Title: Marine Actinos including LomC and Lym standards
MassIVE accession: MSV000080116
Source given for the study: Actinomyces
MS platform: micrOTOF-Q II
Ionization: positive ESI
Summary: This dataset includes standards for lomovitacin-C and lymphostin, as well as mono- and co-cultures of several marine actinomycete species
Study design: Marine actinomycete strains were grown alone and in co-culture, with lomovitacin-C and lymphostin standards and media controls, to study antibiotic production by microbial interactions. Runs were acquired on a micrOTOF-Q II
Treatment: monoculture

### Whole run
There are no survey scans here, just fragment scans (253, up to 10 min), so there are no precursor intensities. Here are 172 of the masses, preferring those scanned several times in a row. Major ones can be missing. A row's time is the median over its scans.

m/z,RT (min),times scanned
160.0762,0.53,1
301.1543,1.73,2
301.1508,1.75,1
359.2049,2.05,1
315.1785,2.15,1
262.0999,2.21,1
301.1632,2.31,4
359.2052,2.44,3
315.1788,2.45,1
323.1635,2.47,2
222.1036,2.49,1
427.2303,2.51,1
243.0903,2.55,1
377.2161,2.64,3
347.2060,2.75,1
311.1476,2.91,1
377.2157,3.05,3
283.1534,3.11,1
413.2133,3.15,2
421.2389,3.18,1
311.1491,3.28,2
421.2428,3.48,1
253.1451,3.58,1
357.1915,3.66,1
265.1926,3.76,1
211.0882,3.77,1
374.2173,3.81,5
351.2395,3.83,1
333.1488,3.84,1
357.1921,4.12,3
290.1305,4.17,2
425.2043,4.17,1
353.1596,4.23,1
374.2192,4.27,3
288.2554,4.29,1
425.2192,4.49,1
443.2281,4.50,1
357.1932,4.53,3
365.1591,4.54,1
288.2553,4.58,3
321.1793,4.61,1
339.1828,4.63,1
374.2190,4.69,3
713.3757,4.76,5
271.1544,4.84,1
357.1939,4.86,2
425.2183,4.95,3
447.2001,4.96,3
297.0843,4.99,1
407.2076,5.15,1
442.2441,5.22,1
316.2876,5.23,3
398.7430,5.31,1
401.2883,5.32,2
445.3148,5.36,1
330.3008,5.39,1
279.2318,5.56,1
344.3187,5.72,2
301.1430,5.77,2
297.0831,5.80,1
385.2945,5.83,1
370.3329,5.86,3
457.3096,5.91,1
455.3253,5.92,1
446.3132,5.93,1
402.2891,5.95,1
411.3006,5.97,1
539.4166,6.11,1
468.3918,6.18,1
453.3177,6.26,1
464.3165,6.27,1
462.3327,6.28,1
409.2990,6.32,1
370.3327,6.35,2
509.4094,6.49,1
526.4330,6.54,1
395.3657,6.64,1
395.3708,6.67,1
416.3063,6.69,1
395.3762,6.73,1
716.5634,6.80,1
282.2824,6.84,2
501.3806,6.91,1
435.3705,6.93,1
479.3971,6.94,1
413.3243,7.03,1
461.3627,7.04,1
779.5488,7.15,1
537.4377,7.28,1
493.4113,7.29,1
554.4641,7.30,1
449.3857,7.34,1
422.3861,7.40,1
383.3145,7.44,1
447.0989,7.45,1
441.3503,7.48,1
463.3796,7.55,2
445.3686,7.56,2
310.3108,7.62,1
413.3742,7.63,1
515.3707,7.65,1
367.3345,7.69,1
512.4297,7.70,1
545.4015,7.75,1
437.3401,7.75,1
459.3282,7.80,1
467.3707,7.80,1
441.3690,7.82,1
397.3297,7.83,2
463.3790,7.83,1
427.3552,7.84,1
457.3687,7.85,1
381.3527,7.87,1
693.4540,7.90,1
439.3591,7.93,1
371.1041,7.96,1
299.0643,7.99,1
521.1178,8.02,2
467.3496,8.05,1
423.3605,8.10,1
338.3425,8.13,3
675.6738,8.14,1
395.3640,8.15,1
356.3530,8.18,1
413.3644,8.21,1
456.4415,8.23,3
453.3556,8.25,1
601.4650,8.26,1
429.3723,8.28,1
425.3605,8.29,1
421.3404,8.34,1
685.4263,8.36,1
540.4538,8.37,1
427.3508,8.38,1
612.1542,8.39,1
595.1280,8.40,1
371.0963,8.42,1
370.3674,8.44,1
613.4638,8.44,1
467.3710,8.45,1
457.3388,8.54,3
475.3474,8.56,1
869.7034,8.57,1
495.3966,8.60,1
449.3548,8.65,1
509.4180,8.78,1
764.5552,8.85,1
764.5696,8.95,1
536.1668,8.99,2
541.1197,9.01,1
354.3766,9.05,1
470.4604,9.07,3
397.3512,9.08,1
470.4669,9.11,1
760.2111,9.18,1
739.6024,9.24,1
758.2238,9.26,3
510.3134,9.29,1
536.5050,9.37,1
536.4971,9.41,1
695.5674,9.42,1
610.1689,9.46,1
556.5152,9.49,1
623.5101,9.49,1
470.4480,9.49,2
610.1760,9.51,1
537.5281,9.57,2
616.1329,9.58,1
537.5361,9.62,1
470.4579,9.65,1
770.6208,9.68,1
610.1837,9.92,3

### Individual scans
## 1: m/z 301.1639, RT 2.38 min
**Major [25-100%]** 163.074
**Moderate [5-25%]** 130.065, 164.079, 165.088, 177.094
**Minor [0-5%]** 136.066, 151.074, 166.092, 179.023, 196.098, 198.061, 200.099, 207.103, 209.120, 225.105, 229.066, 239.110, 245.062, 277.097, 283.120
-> Likely formula C11H20N6O4 ([M+H]+, ion C11H21N6O4+).
Structure candidates, most likely first: COCNc1nc(N(CO)COC)nc(N(CO)COC)n1 as [M+H-H2O]+ 18%; COCNc1nc(NC(C)=O)nc(N(COC)COC)n1 as [M+H]+ 7%; COCN(CO)c1nc(NCO)nc(N(COC)COC)n1 as [M+H-H2O]+ 6%; COCNc1nc(N(C)COC)nc(N(C=O)COC)n1 as [M+H]+ 4%; not listed 65%

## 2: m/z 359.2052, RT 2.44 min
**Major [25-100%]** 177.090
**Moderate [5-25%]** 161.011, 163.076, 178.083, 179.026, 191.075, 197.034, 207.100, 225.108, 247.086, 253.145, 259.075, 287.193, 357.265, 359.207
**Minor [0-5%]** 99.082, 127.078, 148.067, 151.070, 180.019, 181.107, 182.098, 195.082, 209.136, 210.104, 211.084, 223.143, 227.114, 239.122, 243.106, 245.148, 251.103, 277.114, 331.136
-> Tentatively COCN(CO)c1nc(N(COC)COC)nc(N(COC)COC)n1 or a related isomer (C14H28N6O6, [M+H-H2O]+). A better scan would help confirm this.
Structure candidates for C14H28N6O6 [M+H-H2O]+, most likely first: COCN(CO)c1nc(N(COC)COC)nc(N(COC)COC)n1 27%; not listed 73%
Peaks: 99.082 C6H11O+; 151.070 C4H11N2O4+; 163.076 C10H11O2+; 178.083 C5H12N3O4+; 210.104 C13H12N3+; 211.084 C8H11N4O3+; 223.143 C12H19N2O2+; 225.108 C8H13N6O2+; 359.207 C14H27N6O5+ (precursor)

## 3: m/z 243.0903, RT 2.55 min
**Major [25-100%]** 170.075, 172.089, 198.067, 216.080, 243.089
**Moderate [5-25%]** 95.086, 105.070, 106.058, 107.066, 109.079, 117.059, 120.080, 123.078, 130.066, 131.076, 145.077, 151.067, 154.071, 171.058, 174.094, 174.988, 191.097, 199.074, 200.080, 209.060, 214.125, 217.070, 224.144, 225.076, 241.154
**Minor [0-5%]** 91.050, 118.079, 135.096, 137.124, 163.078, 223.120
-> [M+H]+ of C12H10N4O2; best candidate, uncertain: lumichrome, Cc1cc2nc3[nH]c(=O)[nH]c(=O)c3nc2cc1C.
Structure candidates for C12H10N4O2 [M+H]+, most likely first: lumichrome, Cc1cc2nc3[nH]c(=O)[nH]c(=O)c3nc2cc1C 58%; not listed 42%
Peaks: 105.070 C8H9+; 130.066 C9H8N+; 145.077 C9H9N2+ (loss of C3H2N2O2); 171.058 C10H7N2O+ (loss of C2H4N2O); 198.067 C11H8N3O+ (loss of CH3NO); 200.080 C11H10N3O+ (loss of HNCO); 216.080 C11H10N3O2+ (loss of HCN); 225.076 C12H9N4O+ (loss of H2O); 243.089 C12H11N4O2+ (precursor)

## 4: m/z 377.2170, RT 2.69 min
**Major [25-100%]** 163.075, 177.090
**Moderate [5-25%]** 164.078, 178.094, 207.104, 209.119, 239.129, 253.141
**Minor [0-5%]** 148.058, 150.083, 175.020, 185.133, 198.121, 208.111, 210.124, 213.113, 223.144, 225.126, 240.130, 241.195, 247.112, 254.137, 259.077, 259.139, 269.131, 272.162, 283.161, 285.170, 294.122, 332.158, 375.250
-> [M+H]+ of C14H28N6O6; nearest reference C(OC)N(COC)c1nc(N(CO)COC)nc(N(COC)COC)n1, or a close isomer.
Peaks: 253.141 C9H21N2O6+

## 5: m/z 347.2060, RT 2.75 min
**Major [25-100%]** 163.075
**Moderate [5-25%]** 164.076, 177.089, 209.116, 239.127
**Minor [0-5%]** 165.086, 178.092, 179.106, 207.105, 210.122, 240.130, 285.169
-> [M+H]+ of C13H26N6O5; best candidate, uncertain: COCNc1nc(N(COC)COC)nc(N(COC)COC)n1.
Structure candidates for C13H26N6O5 [M+H]+, most likely first: COCNc1nc(N(COC)COC)nc(N(COC)COC)n1 69%; not listed 31%

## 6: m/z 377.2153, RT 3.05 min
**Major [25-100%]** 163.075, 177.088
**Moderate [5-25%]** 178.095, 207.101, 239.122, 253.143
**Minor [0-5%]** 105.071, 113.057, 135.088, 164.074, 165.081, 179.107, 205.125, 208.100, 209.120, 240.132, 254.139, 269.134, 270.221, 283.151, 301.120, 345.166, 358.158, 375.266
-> [M+H]+ of C14H28N6O6; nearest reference COCN(CO)c1nc(N(COC)COC)nc(N(COC)COC)n1, or a close isomer.
Peaks: 105.071 C8H9+; 163.075 C10H11O2+; 239.122 C8H19N2O6+; 283.151 C11H19N6O3+

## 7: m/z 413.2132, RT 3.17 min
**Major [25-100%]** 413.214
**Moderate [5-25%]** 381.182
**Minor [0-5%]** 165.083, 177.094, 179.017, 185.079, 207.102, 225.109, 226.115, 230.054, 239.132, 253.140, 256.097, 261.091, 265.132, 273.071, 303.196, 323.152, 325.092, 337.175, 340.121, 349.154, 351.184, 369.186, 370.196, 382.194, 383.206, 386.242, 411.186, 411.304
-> [M+Na]+ of C15H30N6O6, probably Hexa(methoxymethyl)melamine, COCN(COC)c1nc(N(COC)COC)nc(N(COC)COC)n1. Another ion of the same compound would help confirm this.
Peaks: 230.054 C6H8N5O5+; 239.132 C14H15N4+; 265.132 C12H17N4O3+; 340.121 C11H19N5NaO6+ (loss of C4H11N); 381.182 C14H26N6NaO5+ (loss of CH4O); 383.206 C14H28N6NaO5+ (loss of CH2O); 413.214 C15H30N6NaO6+ (precursor)

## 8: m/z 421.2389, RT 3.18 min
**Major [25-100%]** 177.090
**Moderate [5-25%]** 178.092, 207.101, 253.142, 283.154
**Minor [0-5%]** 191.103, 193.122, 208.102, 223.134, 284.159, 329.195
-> [M+H]+ of C16H32N6O7, probably COCOCN(COC)c1nc(N(COC)COC)nc(N(COC)COC)n1.
Structure candidates for C16H32N6O7 [M+H]+, most likely first: COCOCN(COC)c1nc(N(COC)COC)nc(N(COC)COC)n1 75%; not listed 25%
Peaks: 329.195 C13H25N6O4+ (loss of C3H8O3)

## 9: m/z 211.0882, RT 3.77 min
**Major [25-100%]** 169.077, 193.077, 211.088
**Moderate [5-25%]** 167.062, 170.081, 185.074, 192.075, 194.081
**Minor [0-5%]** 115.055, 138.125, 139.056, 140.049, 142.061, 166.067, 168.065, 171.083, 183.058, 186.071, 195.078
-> Putatively 1-acetyl beta carboline (C13H10N2O, [M+H]+): CC(=O)c1nccc2c1[nH]c1ccccc12.
Peaks: 167.062 C11H7N2+ (loss of C2H4O); 169.077 C11H9N2+ (loss of C2H2O); 193.077 C13H9N2+ (loss of H2O); 211.088 C13H11N2O+ (precursor)

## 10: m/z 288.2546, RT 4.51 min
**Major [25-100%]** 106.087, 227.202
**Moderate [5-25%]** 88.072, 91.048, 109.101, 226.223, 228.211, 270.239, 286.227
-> [M+H]+ of C16H33NO3; probably Lauryl diethanolamide, CCCCCCCCCCCC(=O)N(CCO)CCO or a near isomer. Likely class: Fatty Acyls.
Peaks: 106.087 C4H12NO2+; 109.101 C8H13+; 227.202 C14H27O2+ (loss of C2H7NO)

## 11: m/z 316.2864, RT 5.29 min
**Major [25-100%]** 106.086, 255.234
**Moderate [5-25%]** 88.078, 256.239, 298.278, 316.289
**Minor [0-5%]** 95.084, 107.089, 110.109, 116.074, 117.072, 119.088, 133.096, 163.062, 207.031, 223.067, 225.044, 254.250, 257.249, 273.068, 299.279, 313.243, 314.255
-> [M+H]+ of C18H37NO3; probably N,N-bis(2-hydroxyethyl)tetradecanamide, CCCCCCCCCCCCCC(=O)N(CCO)CCO or a near isomer.
Peaks: 95.084 C7H11+; 106.086 C4H12NO2+; 255.234 C16H31O2+ (loss of C2H7NO); 298.278 C18H36NO2+ (loss of H2O)

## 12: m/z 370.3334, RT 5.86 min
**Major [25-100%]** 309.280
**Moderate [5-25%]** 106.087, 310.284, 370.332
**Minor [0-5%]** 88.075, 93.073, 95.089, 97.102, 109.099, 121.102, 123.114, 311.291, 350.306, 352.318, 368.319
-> A weak lead: FA 18:1 amide of diethanolamine, C22H43NO3, [M+H]+.
Peaks: 88.075 C4H10NO+; 106.087 C4H12NO2+; 309.280 C20H37O2+ (loss of C2H7NO); 370.332 C22H44NO3+ (precursor)

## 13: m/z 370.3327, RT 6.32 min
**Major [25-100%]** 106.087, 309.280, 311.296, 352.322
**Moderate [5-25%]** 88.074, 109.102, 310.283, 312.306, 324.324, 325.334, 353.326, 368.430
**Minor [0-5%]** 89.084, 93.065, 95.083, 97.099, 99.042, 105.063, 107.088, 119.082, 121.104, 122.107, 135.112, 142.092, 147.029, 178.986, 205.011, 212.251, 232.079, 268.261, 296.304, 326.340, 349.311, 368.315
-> Probably FA 18:1 amide of diethanolamine, C22H43NO3, as [M+H]+.
Peaks: 88.074 C4H10NO+; 106.087 C4H12NO2+; 109.102 C8H13+; 309.280 C20H37O2+ (loss of C2H7NO); 311.296 C20H39O2+ (loss of C2H5NO); 324.324 C21H42NO+ (loss of CH2O2); 352.322 C22H42NO2+ (loss of H2O)

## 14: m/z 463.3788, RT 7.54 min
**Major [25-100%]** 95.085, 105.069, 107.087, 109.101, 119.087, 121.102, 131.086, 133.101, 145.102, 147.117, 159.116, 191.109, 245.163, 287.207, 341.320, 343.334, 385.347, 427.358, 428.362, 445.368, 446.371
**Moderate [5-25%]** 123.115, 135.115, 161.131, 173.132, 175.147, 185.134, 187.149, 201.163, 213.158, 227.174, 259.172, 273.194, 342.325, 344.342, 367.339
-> Likely formula C29H50O4 ([M+H]+, ion C29H51O4+).
Structure candidates for C29H50O4 [M+H]+, most likely first: CCC(CCC(C)C1CCC2C3COC(=O)C4CC(O)C(O)CC4(C)C3CCC12C)C(C)C 10%; not listed 90%
Peaks: 95.085 C7H11+; 105.069 C8H9+; 107.087 C8H11+; 109.101 C8H13+; 119.087 C9H11+; 121.102 C9H13+; 123.115 C9H15+; 131.086 C10H11+; 133.101 C10H13+; 135.115 C10H15+; 145.102 C11H13+; 147.117 C11H15+; 159.116 C12H15+; 161.131 C12H17+; 173.132 C13H17+; 175.147 C13H19+; 185.134 C14H17+; 187.149 C14H19+; 191.109 C12H15O2+; 201.163 C15H21+; 341.320 C25H41+; 343.334 C25H43+; 367.339 C27H43+; 385.347 C27H45O+ (loss of C2H6O3); 427.358 C29H47O2+ (loss of 2 H2O); 445.368 C29H49O3+ (loss of H2O)

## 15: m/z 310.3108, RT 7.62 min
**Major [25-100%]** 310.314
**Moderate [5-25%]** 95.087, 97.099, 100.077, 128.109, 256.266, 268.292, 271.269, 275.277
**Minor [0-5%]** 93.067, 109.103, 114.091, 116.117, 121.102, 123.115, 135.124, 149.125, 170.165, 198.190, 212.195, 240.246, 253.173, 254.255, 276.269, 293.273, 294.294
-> A weak lead: FA 20:1 amide, C20H39NO, [M+H]+. A better scan would help confirm this.
Peaks: 95.087 C7H11+; 100.077 C5H10NO+; 109.103 C8H13+; 114.091 C6H12NO+; 121.102 C9H13+; 123.115 C9H15+; 128.109 C7H14NO+; 256.266 C16H34NO+ (loss of C4H6); 276.269 C19H34N+; 310.314 C20H40NO+ (precursor)

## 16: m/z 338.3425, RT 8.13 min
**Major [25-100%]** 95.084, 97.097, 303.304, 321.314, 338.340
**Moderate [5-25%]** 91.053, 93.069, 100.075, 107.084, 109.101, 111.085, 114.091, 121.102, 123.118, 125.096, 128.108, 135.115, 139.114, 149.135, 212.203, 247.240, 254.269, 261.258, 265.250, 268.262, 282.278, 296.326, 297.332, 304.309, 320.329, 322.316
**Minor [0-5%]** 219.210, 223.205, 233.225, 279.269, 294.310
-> Likely formula C22H43NO ([M+H]+, ion C22H44NO+).
Peaks: 91.053 C7H7+; 93.069 C7H9+; 95.084 C7H11+; 100.075 C5H10NO+; 109.101 C8H13+; 114.091 C6H12NO+; 121.102 C9H13+; 123.118 C9H15+; 125.096 C8H13O+; 128.108 C7H14NO+; 135.115 C10H15+; 139.114 C9H15O+; 212.203 C13H26NO+; 223.205 C15H27O+; 261.258 C19H33+; 265.250 C18H33O+ (loss of C4H11N); 268.262 C17H34NO+ (loss of C5H10); 279.269 C19H35O+ (loss of C3H9N); 282.278 C18H36NO+ (loss of C4H8); 303.304 C22H39+ (loss of H2O + NH3); 320.329 C22H42N+ (loss of H2O); 321.314 C22H41O+ (loss of NH3); 338.340 C22H44NO+ (precursor)

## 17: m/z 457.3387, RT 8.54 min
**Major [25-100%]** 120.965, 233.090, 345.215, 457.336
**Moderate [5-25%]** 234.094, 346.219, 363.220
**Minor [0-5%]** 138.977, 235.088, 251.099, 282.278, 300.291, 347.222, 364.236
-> [M+Na]+ of Tris(2-ethylhexyl)phosphate (C24H51O4P); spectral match. CCCCC(CC)COP(=O)(OCC(CC)CCCC)OCC(CC)CCCC.
Peaks: 233.090 C8H19NaO4P+; 345.215 C16H35NaO4P+

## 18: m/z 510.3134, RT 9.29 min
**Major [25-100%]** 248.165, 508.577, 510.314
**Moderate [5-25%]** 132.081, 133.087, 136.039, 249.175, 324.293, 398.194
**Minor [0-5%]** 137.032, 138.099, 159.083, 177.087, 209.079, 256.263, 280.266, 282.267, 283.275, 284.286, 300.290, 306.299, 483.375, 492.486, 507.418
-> [M+H]+ of C33H39N3O2; best candidate, uncertain: Cyasorb, CCCCCCCCOc1ccc(-c2nc(-c3ccc(C)cc3C)nc(-c3ccc(C)cc3C)n2)c(O)c1.

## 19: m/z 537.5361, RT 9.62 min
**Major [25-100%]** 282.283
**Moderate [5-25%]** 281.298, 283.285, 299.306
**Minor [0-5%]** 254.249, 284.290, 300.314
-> Tentatively N-[2-(hexadecanoylamino)ethyl]hexadecanamide, CCCCCCCCCCCCCCCC(=O)NCCNC(=O)CCCCCCCCCCCCCCC or a related isomer (C34H68N2O2, [M+H]+). Likely class: Fatty Acyls.
Peaks: 281.298 C18H37N2+; 282.283 C18H36NO+; 299.306 C18H39N2O+

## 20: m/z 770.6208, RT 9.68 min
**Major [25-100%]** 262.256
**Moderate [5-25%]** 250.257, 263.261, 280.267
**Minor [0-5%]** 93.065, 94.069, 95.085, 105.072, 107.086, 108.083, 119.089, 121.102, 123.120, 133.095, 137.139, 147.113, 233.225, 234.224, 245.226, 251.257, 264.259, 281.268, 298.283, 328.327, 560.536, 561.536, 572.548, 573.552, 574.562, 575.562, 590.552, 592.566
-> [M+H]+ of HexCer 38:2;O3, C44H83NO9.
Peaks: 262.256 C18H32N+; 280.267 C18H34NO+

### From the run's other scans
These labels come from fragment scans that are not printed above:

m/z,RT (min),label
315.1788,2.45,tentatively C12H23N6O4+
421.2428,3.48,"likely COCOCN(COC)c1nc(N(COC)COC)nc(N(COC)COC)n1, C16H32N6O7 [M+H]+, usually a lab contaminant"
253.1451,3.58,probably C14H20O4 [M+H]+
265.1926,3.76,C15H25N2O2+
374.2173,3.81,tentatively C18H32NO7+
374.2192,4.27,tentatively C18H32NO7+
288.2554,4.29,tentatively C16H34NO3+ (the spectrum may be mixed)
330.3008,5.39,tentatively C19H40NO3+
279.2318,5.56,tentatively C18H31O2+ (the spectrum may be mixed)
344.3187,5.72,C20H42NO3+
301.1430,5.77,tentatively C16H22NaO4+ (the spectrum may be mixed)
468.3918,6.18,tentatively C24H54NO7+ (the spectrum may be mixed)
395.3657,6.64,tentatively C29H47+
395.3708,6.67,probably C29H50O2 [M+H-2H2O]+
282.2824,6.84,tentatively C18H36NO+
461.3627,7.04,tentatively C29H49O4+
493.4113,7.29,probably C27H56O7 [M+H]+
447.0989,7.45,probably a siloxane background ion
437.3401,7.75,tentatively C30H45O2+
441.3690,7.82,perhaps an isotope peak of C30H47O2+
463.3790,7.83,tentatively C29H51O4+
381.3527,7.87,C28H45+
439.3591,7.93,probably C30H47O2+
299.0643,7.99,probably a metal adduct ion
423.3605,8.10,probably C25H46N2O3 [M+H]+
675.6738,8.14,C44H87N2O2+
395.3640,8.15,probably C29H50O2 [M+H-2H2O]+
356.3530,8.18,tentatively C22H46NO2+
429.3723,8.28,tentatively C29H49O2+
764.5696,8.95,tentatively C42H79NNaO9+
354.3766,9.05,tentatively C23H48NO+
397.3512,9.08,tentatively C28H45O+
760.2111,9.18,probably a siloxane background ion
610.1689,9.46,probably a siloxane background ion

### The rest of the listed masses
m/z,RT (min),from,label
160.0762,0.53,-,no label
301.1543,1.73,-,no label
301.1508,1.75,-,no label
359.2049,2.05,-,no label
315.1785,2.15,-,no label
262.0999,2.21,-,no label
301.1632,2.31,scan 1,probably C11H20N6O4 [M+H]+
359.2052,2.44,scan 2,"tentatively COCN(CO)c1nc(N(COC)COC)nc(N(COC)COC)n1 or an isomer, C14H28N6O6 [M+H-H2O]+, usually a lab contaminant"
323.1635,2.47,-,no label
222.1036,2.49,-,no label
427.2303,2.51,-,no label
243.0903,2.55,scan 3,"tentatively lumichrome, C12H10N4O2 [M+H]+"
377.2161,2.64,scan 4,"tentatively COCN(CO)c1nc(N(COC)COC)nc(N(COC)COC)n1 or an isomer, C14H28N6O6 [M+H]+, usually a lab contaminant"
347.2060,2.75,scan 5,"tentatively COCNc1nc(N(COC)COC)nc(N(COC)COC)n1, C13H26N6O5 [M+H]+, usually a lab contaminant"
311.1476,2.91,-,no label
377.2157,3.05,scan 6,"tentatively COCN(CO)c1nc(N(COC)COC)nc(N(COC)COC)n1 or an isomer, C14H28N6O6 [M+H]+, usually a lab contaminant"
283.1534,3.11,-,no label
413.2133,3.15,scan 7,"likely Hexa(methoxymethyl)melamine, C15H30N6O6 [M+Na]+, usually a lab contaminant"
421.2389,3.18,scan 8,"likely COCOCN(COC)c1nc(N(COC)COC)nc(N(COC)COC)n1, C16H32N6O7 [M+H]+, usually a lab contaminant"
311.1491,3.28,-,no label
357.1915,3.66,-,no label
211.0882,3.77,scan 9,"putatively 1-acetyl beta carboline, C13H10N2O [M+H]+"
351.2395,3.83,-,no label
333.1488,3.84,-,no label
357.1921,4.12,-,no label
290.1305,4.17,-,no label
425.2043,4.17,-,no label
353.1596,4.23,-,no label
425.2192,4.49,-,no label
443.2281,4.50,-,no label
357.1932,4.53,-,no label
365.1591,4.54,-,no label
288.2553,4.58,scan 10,"likely Lauryl diethanolamide or an isomer, C16H33NO3 [M+H]+, usually a lab contaminant"
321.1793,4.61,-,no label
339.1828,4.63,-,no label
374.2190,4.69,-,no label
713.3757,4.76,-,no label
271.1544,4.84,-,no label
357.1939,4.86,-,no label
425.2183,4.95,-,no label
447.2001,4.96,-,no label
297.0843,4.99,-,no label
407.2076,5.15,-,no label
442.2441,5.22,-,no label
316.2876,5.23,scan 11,"likely N,N-bis(2-hydroxyethyl)tetradecanamide or an isomer, C18H37NO3 [M+H]+, usually a lab contaminant"
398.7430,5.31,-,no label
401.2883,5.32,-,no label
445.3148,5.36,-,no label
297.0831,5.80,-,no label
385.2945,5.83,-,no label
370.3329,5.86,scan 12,"tentatively FA 18:1 amide of diethanolamine, C22H43NO3 [M+H]+, usually a lab contaminant"
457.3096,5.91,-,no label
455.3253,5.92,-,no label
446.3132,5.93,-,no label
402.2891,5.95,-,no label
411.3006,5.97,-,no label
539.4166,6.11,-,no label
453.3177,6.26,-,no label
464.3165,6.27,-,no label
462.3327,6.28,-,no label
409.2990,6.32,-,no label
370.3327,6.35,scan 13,"likely FA 18:1 amide of diethanolamine, C22H43NO3 [M+H]+, usually a lab contaminant"
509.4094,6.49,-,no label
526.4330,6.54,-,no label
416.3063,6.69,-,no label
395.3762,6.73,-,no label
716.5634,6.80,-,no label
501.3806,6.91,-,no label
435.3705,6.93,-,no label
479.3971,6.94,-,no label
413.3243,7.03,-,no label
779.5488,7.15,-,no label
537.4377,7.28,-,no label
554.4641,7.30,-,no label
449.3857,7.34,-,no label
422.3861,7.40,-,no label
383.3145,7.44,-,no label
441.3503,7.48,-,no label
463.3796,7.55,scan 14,probably C29H50O4 [M+H]+
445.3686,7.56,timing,probably [M+H-H2O]+ of the molecule that gives 463.3796 (C29H50O4)
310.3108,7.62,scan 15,"tentatively FA 20:1 amide, C20H39NO [M+H]+"
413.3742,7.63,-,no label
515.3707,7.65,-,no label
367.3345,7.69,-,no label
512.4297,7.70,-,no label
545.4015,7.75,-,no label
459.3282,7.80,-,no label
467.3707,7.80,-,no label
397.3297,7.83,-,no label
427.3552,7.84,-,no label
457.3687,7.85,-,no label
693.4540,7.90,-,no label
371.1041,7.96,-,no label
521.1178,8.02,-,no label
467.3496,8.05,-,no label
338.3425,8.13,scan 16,probably C22H43NO [M+H]+
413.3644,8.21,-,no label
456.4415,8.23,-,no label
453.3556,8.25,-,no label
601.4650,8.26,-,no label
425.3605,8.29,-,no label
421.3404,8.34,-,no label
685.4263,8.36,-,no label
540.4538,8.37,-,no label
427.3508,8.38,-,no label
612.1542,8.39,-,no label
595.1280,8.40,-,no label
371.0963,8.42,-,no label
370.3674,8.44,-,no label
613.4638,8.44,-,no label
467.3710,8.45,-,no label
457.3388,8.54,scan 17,"putatively Tris(2-ethylhexyl)phosphate, C24H51O4P [M+Na]+, usually a lab contaminant"
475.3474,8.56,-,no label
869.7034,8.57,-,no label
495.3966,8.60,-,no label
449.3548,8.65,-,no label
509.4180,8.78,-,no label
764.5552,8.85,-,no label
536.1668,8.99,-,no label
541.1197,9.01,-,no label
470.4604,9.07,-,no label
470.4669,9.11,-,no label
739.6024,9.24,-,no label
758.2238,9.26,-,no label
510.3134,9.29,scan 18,"tentatively Cyasorb, C33H39N3O2 [M+H]+, usually a lab contaminant"
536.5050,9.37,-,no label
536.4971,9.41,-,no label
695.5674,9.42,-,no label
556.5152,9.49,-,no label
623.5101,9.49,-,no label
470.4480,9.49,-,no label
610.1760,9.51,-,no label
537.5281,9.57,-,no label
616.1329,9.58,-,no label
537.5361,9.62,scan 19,"tentatively N-[2-(hexadecanoylamino)ethyl]hexadecanamide or an isomer, C34H68N2O2 [M+H]+, usually a lab contaminant"
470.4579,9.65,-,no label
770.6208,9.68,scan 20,"HexCer 38:2;O3, C44H83NO9 [M+H]+"
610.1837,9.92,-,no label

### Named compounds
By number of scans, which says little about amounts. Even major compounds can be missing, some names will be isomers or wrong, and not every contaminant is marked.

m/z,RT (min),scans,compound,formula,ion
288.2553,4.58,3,"likely Lauryl diethanolamide or an isomer, usually a lab contaminant",C16H33NO3,[M+H]+
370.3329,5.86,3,"tentatively FA 18:1 amide of diethanolamine, usually a lab contaminant",C22H43NO3,[M+H]+
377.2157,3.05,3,"tentatively COCN(CO)c1nc(N(COC)COC)nc(N(COC)COC)n1 or an isomer, usually a lab contaminant",C14H28N6O6,[M+H]+
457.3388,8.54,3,"putatively Tris(2-ethylhexyl)phosphate, usually a lab contaminant",C24H51O4P,[M+Na]+
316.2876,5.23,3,"likely N,N-bis(2-hydroxyethyl)tetradecanamide or an isomer, usually a lab contaminant",C18H37NO3,[M+H]+
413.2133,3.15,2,"likely Hexa(methoxymethyl)melamine, usually a lab contaminant",C15H30N6O6,[M+Na]+
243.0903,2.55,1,tentatively lumichrome,C12H10N4O2,[M+H]+
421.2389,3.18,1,"likely COCOCN(COC)c1nc(N(COC)COC)nc(N(COC)COC)n1, usually a lab contaminant",C16H32N6O7,[M+H]+
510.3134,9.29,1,"tentatively Cyasorb, usually a lab contaminant",C33H39N3O2,[M+H]+
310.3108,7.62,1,tentatively FA 20:1 amide,C20H39NO,[M+H]+
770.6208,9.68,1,HexCer 38:2;O3,C44H83NO9,[M+H]+
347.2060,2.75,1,"tentatively COCNc1nc(N(COC)COC)nc(N(COC)COC)n1, usually a lab contaminant",C13H26N6O5,[M+H]+
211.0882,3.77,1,putatively 1-acetyl beta carboline,C13H10N2O,[M+H]+
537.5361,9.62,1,"tentatively N-[2-(hexadecanoylamino)ethyl]hexadecanamide or an isomer, usually a lab contaminant",C34H68N2O2,[M+H]+